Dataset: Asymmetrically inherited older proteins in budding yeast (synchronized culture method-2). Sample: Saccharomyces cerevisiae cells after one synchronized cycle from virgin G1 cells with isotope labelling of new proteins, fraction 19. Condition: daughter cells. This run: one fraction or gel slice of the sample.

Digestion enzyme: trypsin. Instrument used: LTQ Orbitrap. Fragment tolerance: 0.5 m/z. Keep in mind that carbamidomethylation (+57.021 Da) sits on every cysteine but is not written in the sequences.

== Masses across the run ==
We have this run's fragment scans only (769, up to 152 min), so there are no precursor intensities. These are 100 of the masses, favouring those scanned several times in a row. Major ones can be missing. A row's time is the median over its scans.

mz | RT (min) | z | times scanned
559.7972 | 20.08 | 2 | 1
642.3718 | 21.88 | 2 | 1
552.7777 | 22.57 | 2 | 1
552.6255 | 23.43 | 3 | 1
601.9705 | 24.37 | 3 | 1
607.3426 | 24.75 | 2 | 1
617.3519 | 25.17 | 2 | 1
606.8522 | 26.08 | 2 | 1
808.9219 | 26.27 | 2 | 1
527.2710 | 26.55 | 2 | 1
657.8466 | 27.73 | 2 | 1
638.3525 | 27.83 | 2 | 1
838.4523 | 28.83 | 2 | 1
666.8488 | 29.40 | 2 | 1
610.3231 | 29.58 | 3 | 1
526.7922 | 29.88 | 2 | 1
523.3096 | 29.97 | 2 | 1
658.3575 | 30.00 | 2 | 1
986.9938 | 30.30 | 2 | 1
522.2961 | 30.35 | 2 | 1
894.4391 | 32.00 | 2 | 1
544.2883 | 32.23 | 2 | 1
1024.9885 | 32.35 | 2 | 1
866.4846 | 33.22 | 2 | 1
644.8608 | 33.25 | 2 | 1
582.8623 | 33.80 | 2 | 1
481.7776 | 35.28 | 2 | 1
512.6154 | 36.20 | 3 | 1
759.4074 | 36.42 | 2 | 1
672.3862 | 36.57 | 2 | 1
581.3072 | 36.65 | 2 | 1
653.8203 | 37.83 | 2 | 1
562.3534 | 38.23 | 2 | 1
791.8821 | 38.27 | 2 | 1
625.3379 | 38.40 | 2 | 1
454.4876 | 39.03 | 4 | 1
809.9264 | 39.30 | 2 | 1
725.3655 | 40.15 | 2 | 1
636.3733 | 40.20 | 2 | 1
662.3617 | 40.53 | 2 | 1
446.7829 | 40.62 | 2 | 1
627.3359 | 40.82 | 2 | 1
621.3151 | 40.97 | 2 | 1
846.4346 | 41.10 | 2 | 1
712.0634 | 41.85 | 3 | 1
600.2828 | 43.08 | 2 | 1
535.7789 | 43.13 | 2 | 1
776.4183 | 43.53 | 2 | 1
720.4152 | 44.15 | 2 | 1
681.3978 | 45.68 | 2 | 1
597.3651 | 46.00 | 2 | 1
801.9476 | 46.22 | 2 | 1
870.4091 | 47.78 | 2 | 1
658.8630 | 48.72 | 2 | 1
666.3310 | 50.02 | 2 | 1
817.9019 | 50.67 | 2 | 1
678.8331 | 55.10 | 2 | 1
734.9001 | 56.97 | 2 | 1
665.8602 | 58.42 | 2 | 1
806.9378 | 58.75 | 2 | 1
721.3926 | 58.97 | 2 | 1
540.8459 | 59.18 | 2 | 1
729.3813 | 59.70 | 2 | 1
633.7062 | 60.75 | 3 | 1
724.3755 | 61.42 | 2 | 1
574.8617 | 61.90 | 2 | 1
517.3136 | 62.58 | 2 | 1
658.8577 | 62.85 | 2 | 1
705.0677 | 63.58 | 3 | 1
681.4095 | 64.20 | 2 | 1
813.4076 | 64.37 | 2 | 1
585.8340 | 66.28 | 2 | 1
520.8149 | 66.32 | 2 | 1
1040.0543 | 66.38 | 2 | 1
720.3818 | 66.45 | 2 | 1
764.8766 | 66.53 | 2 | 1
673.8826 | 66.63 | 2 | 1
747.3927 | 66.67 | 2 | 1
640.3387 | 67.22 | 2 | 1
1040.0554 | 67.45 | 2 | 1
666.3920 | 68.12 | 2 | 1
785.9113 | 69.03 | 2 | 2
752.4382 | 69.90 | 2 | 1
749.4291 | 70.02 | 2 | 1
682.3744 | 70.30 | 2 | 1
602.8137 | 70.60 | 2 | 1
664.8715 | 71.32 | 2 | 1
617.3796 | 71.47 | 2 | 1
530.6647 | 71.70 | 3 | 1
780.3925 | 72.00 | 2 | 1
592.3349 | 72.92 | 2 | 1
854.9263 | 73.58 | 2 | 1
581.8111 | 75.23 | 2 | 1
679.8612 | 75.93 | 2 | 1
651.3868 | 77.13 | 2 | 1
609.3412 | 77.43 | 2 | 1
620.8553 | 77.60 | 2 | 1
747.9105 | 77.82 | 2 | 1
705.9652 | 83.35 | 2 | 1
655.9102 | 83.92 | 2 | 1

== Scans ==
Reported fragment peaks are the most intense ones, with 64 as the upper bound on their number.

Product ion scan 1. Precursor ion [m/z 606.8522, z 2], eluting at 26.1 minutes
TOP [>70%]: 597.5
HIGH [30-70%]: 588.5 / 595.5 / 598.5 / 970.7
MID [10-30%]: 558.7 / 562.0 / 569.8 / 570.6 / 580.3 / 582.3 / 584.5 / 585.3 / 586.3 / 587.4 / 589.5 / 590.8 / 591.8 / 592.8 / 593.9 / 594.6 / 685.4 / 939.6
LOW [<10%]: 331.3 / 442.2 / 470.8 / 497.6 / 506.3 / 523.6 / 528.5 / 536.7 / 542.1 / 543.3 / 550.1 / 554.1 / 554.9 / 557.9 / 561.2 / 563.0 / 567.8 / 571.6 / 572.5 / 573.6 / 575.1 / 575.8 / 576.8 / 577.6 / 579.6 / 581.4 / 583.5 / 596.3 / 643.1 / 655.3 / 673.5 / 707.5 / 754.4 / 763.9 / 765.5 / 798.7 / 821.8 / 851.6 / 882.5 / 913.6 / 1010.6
Peptide matches:
  NKGDILIQPSK	very strong
Ions assigned: 331.3 is y3 | 685.4 is y6 | 913.6 is y8 | 970.7 is y9 | 754.4 is b7 | 882.5 is b8 | 442.2 is y4-NH3 | 597.5 is prec-H2O 2+

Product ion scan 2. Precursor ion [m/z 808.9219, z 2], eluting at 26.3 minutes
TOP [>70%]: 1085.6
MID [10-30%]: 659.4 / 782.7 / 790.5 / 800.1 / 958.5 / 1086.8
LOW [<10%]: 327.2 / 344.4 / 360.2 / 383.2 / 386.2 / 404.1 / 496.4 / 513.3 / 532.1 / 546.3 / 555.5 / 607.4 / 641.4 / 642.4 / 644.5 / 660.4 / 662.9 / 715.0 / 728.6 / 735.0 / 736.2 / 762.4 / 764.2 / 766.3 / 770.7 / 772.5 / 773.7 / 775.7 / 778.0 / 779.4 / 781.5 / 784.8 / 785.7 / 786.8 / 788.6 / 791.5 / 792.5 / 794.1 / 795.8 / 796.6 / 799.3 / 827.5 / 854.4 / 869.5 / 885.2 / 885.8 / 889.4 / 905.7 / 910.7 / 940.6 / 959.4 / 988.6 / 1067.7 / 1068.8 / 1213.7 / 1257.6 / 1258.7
Peptide matches:
  STSQKPVVMPSDNVK	very strong
Ions assigned: 360.2 is y3 | 659.4 is y6 | 790.5 is y7 | 889.4 is y8 | 988.6 is y9 | 1085.6 is y10 | 1213.7 is y11 | 607.4 is y11 2+ | 715.0 is y13 2+ | 404.1 is b4 | 827.5 is b8 | 958.5 is b9 | 1257.6 is b12 | 641.4 is y6-H2O | 642.4 is y6-NH3 | 386.2 is b4-H2O | 940.6 is b9-H2O | 800.1 is prec-H2O 2+ | 660.4 is y6 isotope | 791.5 is y7 isotope | 959.4 is b9 isotope | 1086.8 is y10 isotope | 1258.7 is b12 isotope

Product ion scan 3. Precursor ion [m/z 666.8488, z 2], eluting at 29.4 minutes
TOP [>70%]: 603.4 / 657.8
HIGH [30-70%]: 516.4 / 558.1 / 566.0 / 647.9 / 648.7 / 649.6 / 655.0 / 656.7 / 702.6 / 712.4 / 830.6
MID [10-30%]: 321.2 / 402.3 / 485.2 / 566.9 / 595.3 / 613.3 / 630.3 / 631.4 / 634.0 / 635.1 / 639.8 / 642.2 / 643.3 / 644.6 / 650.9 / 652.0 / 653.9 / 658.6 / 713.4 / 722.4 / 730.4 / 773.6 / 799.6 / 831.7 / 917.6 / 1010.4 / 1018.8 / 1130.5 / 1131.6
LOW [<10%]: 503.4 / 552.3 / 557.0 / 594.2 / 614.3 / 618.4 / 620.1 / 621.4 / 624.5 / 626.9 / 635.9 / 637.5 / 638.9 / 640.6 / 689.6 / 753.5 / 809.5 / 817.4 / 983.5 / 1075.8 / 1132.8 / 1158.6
Peptide matches:
  SINTSGAVSNNIR	very strong
Ions assigned: 402.3 is y3 | 516.4 is y4 | 603.4 is y5 | 702.6 is y6 | 773.6 is y7 | 830.6 is y8 | 917.6 is y9 | 1018.8 is y10 | 503.4 is b5 | 631.4 is b7 | 730.4 is b8 | 817.4 is b9 | 1158.6 is b12 | 485.2 is b5-H2O | 613.3 is b7-H2O | 712.4 is b8-H2O | 799.6 is b9-H2O | 657.8 is prec-H2O 2+ | 713.4 is b8-H2O isotope | 831.7 is y8 isotope

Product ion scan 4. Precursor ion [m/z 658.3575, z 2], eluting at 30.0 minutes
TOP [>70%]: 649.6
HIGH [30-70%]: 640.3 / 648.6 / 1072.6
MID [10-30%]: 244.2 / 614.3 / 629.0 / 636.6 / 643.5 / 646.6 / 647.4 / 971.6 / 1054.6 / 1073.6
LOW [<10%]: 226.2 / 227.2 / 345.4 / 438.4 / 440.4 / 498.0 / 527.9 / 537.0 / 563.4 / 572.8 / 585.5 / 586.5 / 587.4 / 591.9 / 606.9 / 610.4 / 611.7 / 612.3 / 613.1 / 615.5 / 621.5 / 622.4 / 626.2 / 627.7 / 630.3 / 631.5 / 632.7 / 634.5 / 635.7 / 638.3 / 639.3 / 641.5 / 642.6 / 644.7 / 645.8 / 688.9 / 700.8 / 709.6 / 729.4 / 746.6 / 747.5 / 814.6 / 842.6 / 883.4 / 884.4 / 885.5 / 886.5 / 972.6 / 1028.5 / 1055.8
Peptide matches:
  SRPASMVIETPK	very strong
Ions assigned: 345.4 is y3 | 587.4 is y5 | 630.3 is b6 | 729.4 is b7 | 842.6 is b8 | 971.6 is b9 | 886.5 is y8-H2O | 612.3 is b6-H2O | 244.2 is b2 or y2 | 1054.6 is b10-H2O or y10-H2O | 1072.6 is y10 or b10 | 649.6 is prec-H2O 2+ | 972.6 is b9 isotope

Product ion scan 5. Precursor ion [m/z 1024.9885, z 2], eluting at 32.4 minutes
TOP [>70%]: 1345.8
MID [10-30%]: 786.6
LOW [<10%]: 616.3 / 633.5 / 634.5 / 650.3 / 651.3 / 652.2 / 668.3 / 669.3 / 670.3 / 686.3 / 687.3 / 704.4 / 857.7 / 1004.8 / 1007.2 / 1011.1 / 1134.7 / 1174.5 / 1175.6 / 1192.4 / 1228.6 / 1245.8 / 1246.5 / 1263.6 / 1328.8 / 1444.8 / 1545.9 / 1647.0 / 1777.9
Peptide matches:
  NNSSTTVPNNYAPTTSQPR	strong
Ions assigned: 786.6 is y7 | 857.7 is y8 | 1345.8 is y12 | 704.4 is b7 | 1192.4 is b11 | 1263.6 is b12 | 1777.9 is b17 | 686.3 is b7-H2O | 687.3 is b7-NH3 | 1175.6 is b11-NH3 | 1246.5 is b12-NH3

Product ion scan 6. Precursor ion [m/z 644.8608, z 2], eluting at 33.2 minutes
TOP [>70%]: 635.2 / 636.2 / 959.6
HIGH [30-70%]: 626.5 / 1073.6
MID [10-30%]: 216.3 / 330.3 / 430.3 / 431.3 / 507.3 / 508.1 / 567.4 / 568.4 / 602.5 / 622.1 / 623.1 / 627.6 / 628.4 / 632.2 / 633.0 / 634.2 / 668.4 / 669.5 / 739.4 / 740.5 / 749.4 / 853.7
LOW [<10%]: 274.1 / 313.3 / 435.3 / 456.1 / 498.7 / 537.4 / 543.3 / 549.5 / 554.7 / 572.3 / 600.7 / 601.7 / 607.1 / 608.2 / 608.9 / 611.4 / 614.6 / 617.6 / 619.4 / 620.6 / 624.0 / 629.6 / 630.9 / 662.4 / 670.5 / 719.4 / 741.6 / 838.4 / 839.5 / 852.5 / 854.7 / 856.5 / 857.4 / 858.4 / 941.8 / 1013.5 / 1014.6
Peptide matches:
  SKNPLSLTEATK	very strong
Ions assigned: 549.5 is y5 | 662.4 is y6 | 749.4 is y7 | 959.6 is y9 | 1073.6 is y10 | 537.4 is y10 2+ | 601.7 is y11 2+ | 216.3 is b2 | 330.3 is b3 | 740.5 is b7 | 430.3 is y4-H2O | 313.3 is b3-NH3 | 636.2 is prec-H2O 2+ | 741.6 is b7 isotope

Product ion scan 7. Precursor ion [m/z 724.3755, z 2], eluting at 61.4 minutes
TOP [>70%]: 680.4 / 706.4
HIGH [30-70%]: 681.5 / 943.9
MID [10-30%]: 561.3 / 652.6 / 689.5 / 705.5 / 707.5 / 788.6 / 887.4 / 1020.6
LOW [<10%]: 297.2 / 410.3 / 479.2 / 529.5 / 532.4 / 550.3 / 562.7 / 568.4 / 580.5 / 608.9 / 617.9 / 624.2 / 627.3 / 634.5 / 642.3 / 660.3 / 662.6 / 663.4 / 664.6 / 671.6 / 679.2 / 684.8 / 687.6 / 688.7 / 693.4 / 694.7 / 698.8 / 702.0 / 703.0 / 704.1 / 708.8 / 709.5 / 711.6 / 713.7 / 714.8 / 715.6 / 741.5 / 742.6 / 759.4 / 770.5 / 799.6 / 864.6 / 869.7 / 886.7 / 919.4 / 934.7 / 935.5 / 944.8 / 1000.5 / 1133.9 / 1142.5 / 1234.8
Peptide matches:
  NVTITMVQPGTMR	very strong
Ions assigned: 561.3 is y5 | 689.5 is y6 | 788.6 is y7 | 919.4 is y8 | 1020.6 is y9 | 1234.8 is y11 | 617.9 is y11 2+ | 660.3 is b6 | 759.4 is b7 | 887.4 is b8 | 1142.5 is b11 | 410.3 is b4-H2O | 642.3 is b6-H2O | 741.5 is b7-H2O | 742.6 is b7-H2O isotope

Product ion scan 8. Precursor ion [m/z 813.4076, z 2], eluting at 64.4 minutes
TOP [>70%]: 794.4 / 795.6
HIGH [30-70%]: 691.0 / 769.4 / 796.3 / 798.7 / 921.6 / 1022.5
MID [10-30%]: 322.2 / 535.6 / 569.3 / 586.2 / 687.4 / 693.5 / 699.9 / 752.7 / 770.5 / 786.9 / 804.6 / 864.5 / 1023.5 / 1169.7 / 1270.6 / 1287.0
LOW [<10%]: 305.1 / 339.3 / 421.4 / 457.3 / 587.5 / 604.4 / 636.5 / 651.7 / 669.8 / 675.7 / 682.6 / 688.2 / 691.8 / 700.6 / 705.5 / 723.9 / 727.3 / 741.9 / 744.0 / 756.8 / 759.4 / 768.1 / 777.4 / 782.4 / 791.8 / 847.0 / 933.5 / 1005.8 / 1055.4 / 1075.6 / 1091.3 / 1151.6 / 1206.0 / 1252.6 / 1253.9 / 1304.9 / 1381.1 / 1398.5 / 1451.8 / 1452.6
Peptide matches:
  NIQTFTGGNGTNVFR	very strong
Ions assigned: 322.2 is y2 | 421.4 is y3 | 535.6 is y4 | 636.5 is y5 | 693.5 is y6 | 864.5 is y8 | 921.6 is y9 | 1022.5 is y10 | 1169.7 is y11 | 1270.6 is y12 | 699.9 is y13 2+ | 457.3 is b4 | 604.4 is b5 | 705.5 is b6 | 933.5 is b9 | 1304.9 is b13 | 1451.8 is b14 | 1151.6 is y11-H2O | 691.0 is y13-H2O 2+ | 339.3 is b3-NH3 | 687.4 is b6-H2O | 804.6 is prec-H2O 2+ | 1023.5 is y10 isotope | 1452.6 is b14 isotope

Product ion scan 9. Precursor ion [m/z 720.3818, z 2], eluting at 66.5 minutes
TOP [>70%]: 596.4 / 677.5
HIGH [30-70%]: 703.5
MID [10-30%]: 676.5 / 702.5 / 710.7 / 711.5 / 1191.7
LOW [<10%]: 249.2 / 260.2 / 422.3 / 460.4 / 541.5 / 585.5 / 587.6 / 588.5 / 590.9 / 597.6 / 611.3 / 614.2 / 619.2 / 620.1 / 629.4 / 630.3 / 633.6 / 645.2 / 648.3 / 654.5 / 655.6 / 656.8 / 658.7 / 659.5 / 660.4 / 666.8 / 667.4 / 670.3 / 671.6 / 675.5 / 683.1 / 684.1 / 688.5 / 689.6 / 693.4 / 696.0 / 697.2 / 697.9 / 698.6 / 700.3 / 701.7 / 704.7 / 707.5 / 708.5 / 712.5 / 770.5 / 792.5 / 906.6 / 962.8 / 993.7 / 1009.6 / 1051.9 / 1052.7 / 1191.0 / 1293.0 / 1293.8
Peptide matches:
  FTPTSNFGQSIIK	very strong
Ions assigned: 460.4 is y4 | 792.5 is y7 | 993.7 is y9 | 1191.7 is y11 | 596.4 is y11 2+ | 648.3 is b6 | 587.6 is y11-H2O 2+ | 711.5 is prec-H2O 2+

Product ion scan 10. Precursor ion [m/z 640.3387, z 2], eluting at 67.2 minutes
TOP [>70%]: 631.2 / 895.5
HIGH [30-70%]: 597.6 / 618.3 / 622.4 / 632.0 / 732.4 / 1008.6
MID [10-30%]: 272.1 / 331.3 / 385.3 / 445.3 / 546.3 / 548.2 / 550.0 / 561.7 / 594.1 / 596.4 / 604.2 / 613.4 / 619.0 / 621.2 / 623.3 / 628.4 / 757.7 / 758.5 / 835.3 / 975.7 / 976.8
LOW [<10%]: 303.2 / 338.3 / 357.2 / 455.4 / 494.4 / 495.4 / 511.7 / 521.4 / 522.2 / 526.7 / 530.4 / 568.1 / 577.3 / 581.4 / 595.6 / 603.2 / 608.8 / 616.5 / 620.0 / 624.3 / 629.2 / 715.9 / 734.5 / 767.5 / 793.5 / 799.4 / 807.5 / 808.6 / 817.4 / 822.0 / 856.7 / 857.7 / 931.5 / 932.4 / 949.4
Peptide matches:
  TGLIYWTNPSK	very strong
Ions assigned: 331.3 is y3 | 445.3 is y4 | 546.3 is y5 | 732.4 is y6 | 895.5 is y7 | 1008.6 is y8 | 272.1 is b3 | 385.3 is b4 | 734.5 is b6 | 949.4 is b8 | 530.4 is b5-H2O | 817.4 is b7-H2O | 931.5 is b8-H2O | 357.2 is a4 | 807.5 is a7 | 631.2 is prec-H2O 2+

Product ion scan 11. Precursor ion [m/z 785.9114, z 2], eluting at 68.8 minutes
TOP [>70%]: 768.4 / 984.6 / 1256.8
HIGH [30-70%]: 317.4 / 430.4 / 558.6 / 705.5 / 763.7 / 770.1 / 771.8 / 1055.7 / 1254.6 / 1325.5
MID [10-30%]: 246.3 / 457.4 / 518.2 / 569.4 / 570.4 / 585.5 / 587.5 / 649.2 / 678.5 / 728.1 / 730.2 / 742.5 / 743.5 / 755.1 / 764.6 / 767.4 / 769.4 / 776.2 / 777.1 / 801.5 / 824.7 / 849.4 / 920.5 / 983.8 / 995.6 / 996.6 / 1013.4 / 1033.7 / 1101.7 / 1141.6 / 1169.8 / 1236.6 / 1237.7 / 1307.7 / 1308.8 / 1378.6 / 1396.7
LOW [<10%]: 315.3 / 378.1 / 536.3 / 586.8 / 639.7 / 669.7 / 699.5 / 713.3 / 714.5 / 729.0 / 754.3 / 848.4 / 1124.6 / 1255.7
Peptide matches:
  NTVSNACLFQIAAR(+6.02)	very strong
Ions assigned: 824.7 is y7 | 984.6 is y8 | 1055.7 is y9 | 1169.8 is y10 | 585.5 is y10 2+ | 1256.8 is y11 | 678.5 is y12 2+ | 315.3 is b3 | 587.5 is b6 | 569.4 is b6-H2O | 570.4 is b6-NH3

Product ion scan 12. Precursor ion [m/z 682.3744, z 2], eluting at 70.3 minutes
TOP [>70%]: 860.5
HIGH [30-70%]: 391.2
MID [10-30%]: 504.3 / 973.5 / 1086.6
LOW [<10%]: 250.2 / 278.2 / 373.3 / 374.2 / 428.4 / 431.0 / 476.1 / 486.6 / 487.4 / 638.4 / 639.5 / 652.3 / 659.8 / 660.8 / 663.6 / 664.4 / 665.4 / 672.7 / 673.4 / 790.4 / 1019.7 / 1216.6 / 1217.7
Peptide matches:
  NYIIPFNNQIK	strong
Ions assigned: 860.5 is y7 | 973.5 is y8 | 1086.6 is y9 | 278.2 is b2 | 391.2 is b3 | 504.3 is b4 | 373.3 is b3-H2O | 250.2 is a2

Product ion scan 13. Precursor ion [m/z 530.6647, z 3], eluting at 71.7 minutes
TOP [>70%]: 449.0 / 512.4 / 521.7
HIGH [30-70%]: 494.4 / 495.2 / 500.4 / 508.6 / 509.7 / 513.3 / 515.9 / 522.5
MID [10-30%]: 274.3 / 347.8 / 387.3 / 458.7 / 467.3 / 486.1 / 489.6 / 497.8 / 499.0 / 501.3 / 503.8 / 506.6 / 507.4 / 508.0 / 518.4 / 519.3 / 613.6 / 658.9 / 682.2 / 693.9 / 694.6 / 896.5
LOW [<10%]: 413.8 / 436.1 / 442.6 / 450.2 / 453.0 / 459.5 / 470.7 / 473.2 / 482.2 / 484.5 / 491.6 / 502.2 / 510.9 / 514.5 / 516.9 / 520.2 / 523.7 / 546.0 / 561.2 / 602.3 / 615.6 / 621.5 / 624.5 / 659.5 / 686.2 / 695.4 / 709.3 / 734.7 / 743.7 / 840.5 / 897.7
Peptide matches:
  NIKPLQPGELILVR	very strong
Ions assigned: 274.3 is y2 | 387.3 is y3 | 500.4 is y4 | 613.6 is y5 | 896.5 is y8 | 449.0 is y8 2+ | 682.2 is y12 2+ | 694.6 is b6 | 347.8 is b6 2+ | 489.6 is b9 2+ | 546.0 is b10 2+ | 602.3 is b11 2+ | 658.9 is b12 2+ | 501.3 is y4 isotope | 695.4 is b6 isotope | 897.7 is y8 isotope

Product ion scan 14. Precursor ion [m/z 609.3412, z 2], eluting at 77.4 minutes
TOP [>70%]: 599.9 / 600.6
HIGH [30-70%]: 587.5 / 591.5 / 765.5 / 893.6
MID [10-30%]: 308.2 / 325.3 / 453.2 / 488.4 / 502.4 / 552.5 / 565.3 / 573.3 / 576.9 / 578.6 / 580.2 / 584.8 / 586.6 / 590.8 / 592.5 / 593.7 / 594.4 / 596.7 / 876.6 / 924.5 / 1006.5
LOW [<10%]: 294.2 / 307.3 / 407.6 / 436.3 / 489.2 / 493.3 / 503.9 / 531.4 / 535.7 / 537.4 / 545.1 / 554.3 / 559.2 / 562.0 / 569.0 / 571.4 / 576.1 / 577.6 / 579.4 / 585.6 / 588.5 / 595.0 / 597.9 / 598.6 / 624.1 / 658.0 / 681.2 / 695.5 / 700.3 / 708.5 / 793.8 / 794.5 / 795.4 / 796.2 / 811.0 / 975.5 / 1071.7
Peptide matches:
  NPIQGMAVIFK	very strong
Ions assigned: 294.2 is y2 | 708.5 is y6 | 765.5 is y7 | 893.6 is y8 | 1006.5 is y9 | 503.9 is y9 2+ | 552.5 is y10 2+ | 325.3 is b3 | 453.2 is b4 | 924.5 is b9 | 1071.7 is b10 | 488.4 is y4-H2O | 307.3 is b3-H2O | 308.2 is b3-NH3 | 436.3 is b4-NH3 | 493.3 is b5-NH3 | 794.5 is b8-NH3 | 599.9 is prec-H2O 2+

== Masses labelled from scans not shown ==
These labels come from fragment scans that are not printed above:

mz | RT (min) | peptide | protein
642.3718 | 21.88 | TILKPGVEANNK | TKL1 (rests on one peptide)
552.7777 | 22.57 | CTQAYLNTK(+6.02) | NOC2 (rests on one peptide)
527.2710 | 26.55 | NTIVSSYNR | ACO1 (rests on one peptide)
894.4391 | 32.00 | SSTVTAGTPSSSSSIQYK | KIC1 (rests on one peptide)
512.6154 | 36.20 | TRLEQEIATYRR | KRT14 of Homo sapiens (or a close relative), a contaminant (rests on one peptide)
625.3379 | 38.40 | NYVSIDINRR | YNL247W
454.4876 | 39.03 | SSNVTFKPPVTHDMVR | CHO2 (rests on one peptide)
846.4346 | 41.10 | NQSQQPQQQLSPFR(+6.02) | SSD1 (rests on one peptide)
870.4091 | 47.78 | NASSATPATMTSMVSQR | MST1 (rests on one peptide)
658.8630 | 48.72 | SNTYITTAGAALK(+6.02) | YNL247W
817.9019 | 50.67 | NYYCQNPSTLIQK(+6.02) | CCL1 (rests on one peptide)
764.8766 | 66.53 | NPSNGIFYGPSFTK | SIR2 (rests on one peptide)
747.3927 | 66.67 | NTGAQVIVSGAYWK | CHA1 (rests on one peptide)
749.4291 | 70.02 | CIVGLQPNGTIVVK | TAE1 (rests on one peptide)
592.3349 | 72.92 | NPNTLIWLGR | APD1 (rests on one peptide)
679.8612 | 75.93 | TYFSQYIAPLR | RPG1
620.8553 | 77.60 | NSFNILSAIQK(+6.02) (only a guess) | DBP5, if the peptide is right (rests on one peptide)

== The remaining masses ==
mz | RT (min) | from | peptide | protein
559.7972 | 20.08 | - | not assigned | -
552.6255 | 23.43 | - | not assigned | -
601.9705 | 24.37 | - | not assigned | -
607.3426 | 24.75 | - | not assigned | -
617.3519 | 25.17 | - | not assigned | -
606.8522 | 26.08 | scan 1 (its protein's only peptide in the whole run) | NKGDILIQPSK | NOP7 (rests on one peptide)
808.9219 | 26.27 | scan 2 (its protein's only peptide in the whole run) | STSQKPVVMPSDNVK | SGN1 (rests on one peptide)
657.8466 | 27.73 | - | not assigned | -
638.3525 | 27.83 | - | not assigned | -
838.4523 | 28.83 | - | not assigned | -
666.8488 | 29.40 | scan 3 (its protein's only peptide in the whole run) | SINTSGAVSNNIR | SFB3 (rests on one peptide)
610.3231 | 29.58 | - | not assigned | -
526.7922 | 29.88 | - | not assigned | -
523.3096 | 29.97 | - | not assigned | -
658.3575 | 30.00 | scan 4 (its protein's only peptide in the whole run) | SRPASMVIETPK | BEM2 (rests on one peptide)
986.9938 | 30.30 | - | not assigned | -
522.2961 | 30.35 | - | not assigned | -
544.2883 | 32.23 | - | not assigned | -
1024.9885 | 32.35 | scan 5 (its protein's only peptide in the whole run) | NNSSTTVPNNYAPTTSQPR | ALR1 (rests on one peptide)
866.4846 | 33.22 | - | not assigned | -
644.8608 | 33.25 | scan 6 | SKNPLSLTEATK | NUP2
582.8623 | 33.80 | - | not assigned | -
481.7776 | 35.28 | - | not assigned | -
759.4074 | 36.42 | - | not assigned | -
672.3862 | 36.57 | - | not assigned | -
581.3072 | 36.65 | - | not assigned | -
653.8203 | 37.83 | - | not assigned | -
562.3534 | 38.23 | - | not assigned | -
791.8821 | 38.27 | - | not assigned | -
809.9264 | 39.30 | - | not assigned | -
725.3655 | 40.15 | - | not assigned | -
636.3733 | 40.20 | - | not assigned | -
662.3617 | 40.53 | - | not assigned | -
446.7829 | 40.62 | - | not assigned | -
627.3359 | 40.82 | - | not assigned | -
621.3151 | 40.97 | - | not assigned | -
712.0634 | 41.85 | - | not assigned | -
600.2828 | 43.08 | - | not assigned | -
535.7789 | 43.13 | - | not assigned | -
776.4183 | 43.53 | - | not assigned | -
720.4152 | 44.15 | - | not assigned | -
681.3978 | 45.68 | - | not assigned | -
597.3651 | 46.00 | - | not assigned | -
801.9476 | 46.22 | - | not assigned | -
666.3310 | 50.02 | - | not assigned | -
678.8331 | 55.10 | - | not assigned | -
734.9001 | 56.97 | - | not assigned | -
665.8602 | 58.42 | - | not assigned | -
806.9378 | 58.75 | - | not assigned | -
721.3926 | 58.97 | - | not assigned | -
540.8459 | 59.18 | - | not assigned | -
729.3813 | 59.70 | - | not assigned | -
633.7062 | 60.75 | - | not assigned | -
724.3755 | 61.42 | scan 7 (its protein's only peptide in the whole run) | NVTITMVQPGTMR | PBR1 (rests on one peptide)
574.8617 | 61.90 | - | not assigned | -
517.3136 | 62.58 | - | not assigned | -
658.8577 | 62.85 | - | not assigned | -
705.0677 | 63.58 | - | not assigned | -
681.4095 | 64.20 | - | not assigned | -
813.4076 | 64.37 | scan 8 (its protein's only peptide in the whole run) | NIQTFTGGNGTNVFR | YGR210C (rests on one peptide)
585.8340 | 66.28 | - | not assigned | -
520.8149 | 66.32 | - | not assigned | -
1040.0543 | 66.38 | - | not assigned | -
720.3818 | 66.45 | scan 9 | FTPTSNFGQSIIK | EDE1
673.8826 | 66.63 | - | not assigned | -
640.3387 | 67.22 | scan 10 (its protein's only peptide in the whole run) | TGLIYWTNPSK | RTN2 (rests on one peptide)
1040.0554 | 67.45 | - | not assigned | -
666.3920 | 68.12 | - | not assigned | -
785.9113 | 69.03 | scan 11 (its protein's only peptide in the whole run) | NTVSNACLFQIAAR(+6.02) | DFG5 (rests on one peptide)
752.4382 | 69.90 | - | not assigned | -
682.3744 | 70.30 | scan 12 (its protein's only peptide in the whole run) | NYIIPFNNQIK | NAN1 (rests on one peptide)
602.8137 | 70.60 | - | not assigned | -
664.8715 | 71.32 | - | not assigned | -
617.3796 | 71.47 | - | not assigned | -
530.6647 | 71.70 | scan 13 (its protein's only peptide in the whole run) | NIKPLQPGELILVR | MRPS8 (rests on one peptide)
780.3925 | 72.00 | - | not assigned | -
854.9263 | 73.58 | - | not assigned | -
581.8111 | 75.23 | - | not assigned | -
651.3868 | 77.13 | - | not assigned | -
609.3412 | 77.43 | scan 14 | NPIQGMAVIFK | OAC1
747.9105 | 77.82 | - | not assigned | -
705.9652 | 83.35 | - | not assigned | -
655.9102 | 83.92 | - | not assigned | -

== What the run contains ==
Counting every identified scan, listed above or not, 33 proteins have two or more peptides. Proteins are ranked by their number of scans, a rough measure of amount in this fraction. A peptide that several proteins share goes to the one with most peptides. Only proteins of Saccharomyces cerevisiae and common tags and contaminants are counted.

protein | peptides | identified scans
Small ribosomal subunit protein uS17A (RPS11A, P0CX47) | 2 | 18
Pyruvate decarboxylase isozyme 1 (PDC1, P06169) | 3 | 13
Pyruvate kinase 1 (CDC19, P00549) | 2 | 9
Polyadenylate-binding protein, cytoplasmic and nuclear (PAB1, P04147) | 2 | 9
Alcohol dehydrogenase 1 (ADH1, P00330) | 2 | 7
S-adenosylmethionine synthase 2 (SAM2, P19358) (or a close relative) | 2 | 6
Nucleoporin NUP2 (NUP2, P32499) | 4 | 4
Cysteine--tRNA ligase (YNL247W, P53852) | 3 | 4
Large ribosomal subunit protein uL4A (RPL4A, P10664) | 2 | 4
EH domain-containing and endocytosis protein 1 (EDE1, P34216) | 3 | 3
Fatty acid synthase subunit beta (FAS1, P07149) | 3 | 3
ATP-dependent RNA helicase SUB2 (SUB2, Q07478) | 2 | 3
Eukaryotic translation initiation factor 3 subunit A (RPG1, P38249) | 2 | 2
Nucleoside diphosphate kinase (YNK1, P36010) | 2 | 2
Protein SMY2 (SMY2, P32909) | 2 | 2
T-complex protein 1 subunit alpha (TCP1, P12612) | 2 | 2
Transcriptional modulator WTM1 (WTM1, Q12363) | 2 | 2
D-arabinono-1,4-lactone oxidase (ALO1, P54783) | 2 | 2
Nucleoporin NSP1 (NSP1, P14907) | 2 | 2
ATP-dependent 6-phosphofructokinase subunit alpha (PFK1, P16861) | 2 | 2
Protein transport protein SEC23 (SEC23, P15303) | 2 | 2
Histidine biosynthesis trifunctional protein (HIS4, P00815) | 2 | 2
Mitochondrial oxaloacetate transport protein (OAC1, P32332) | 2 | 2
Epsin-1 (ENT1, Q12518) | 2 | 2
Purine nucleoside phosphorylase (PNP1, Q05788) | 2 | 2
FACT complex subunit POB3 (POB3, Q04636) | 2 | 2
Large ribosomal subunit protein uL30A (RPL7A, P05737) (or a close relative) | 2 | 2
26S proteasome regulatory subunit RPN2 (RPN2, P32565) | 2 | 2
Large ribosomal subunit protein eL21A (RPL21A, Q02753) (or a close relative) | 2 | 2
Uncharacterized protein YEL043W (YEL043W, P32618) | 2 | 2
Magnesium-activated aldehyde dehydrogenase, cytosolic (ALD6, P54115) | 2 | 2
Trypsin (P00761, Sus scrofa), a common contaminant | 2 | 2
Keratin, type II cytoskeletal 1 (KRT1, P04264, Homo sapiens), a common contaminant | 2 | 2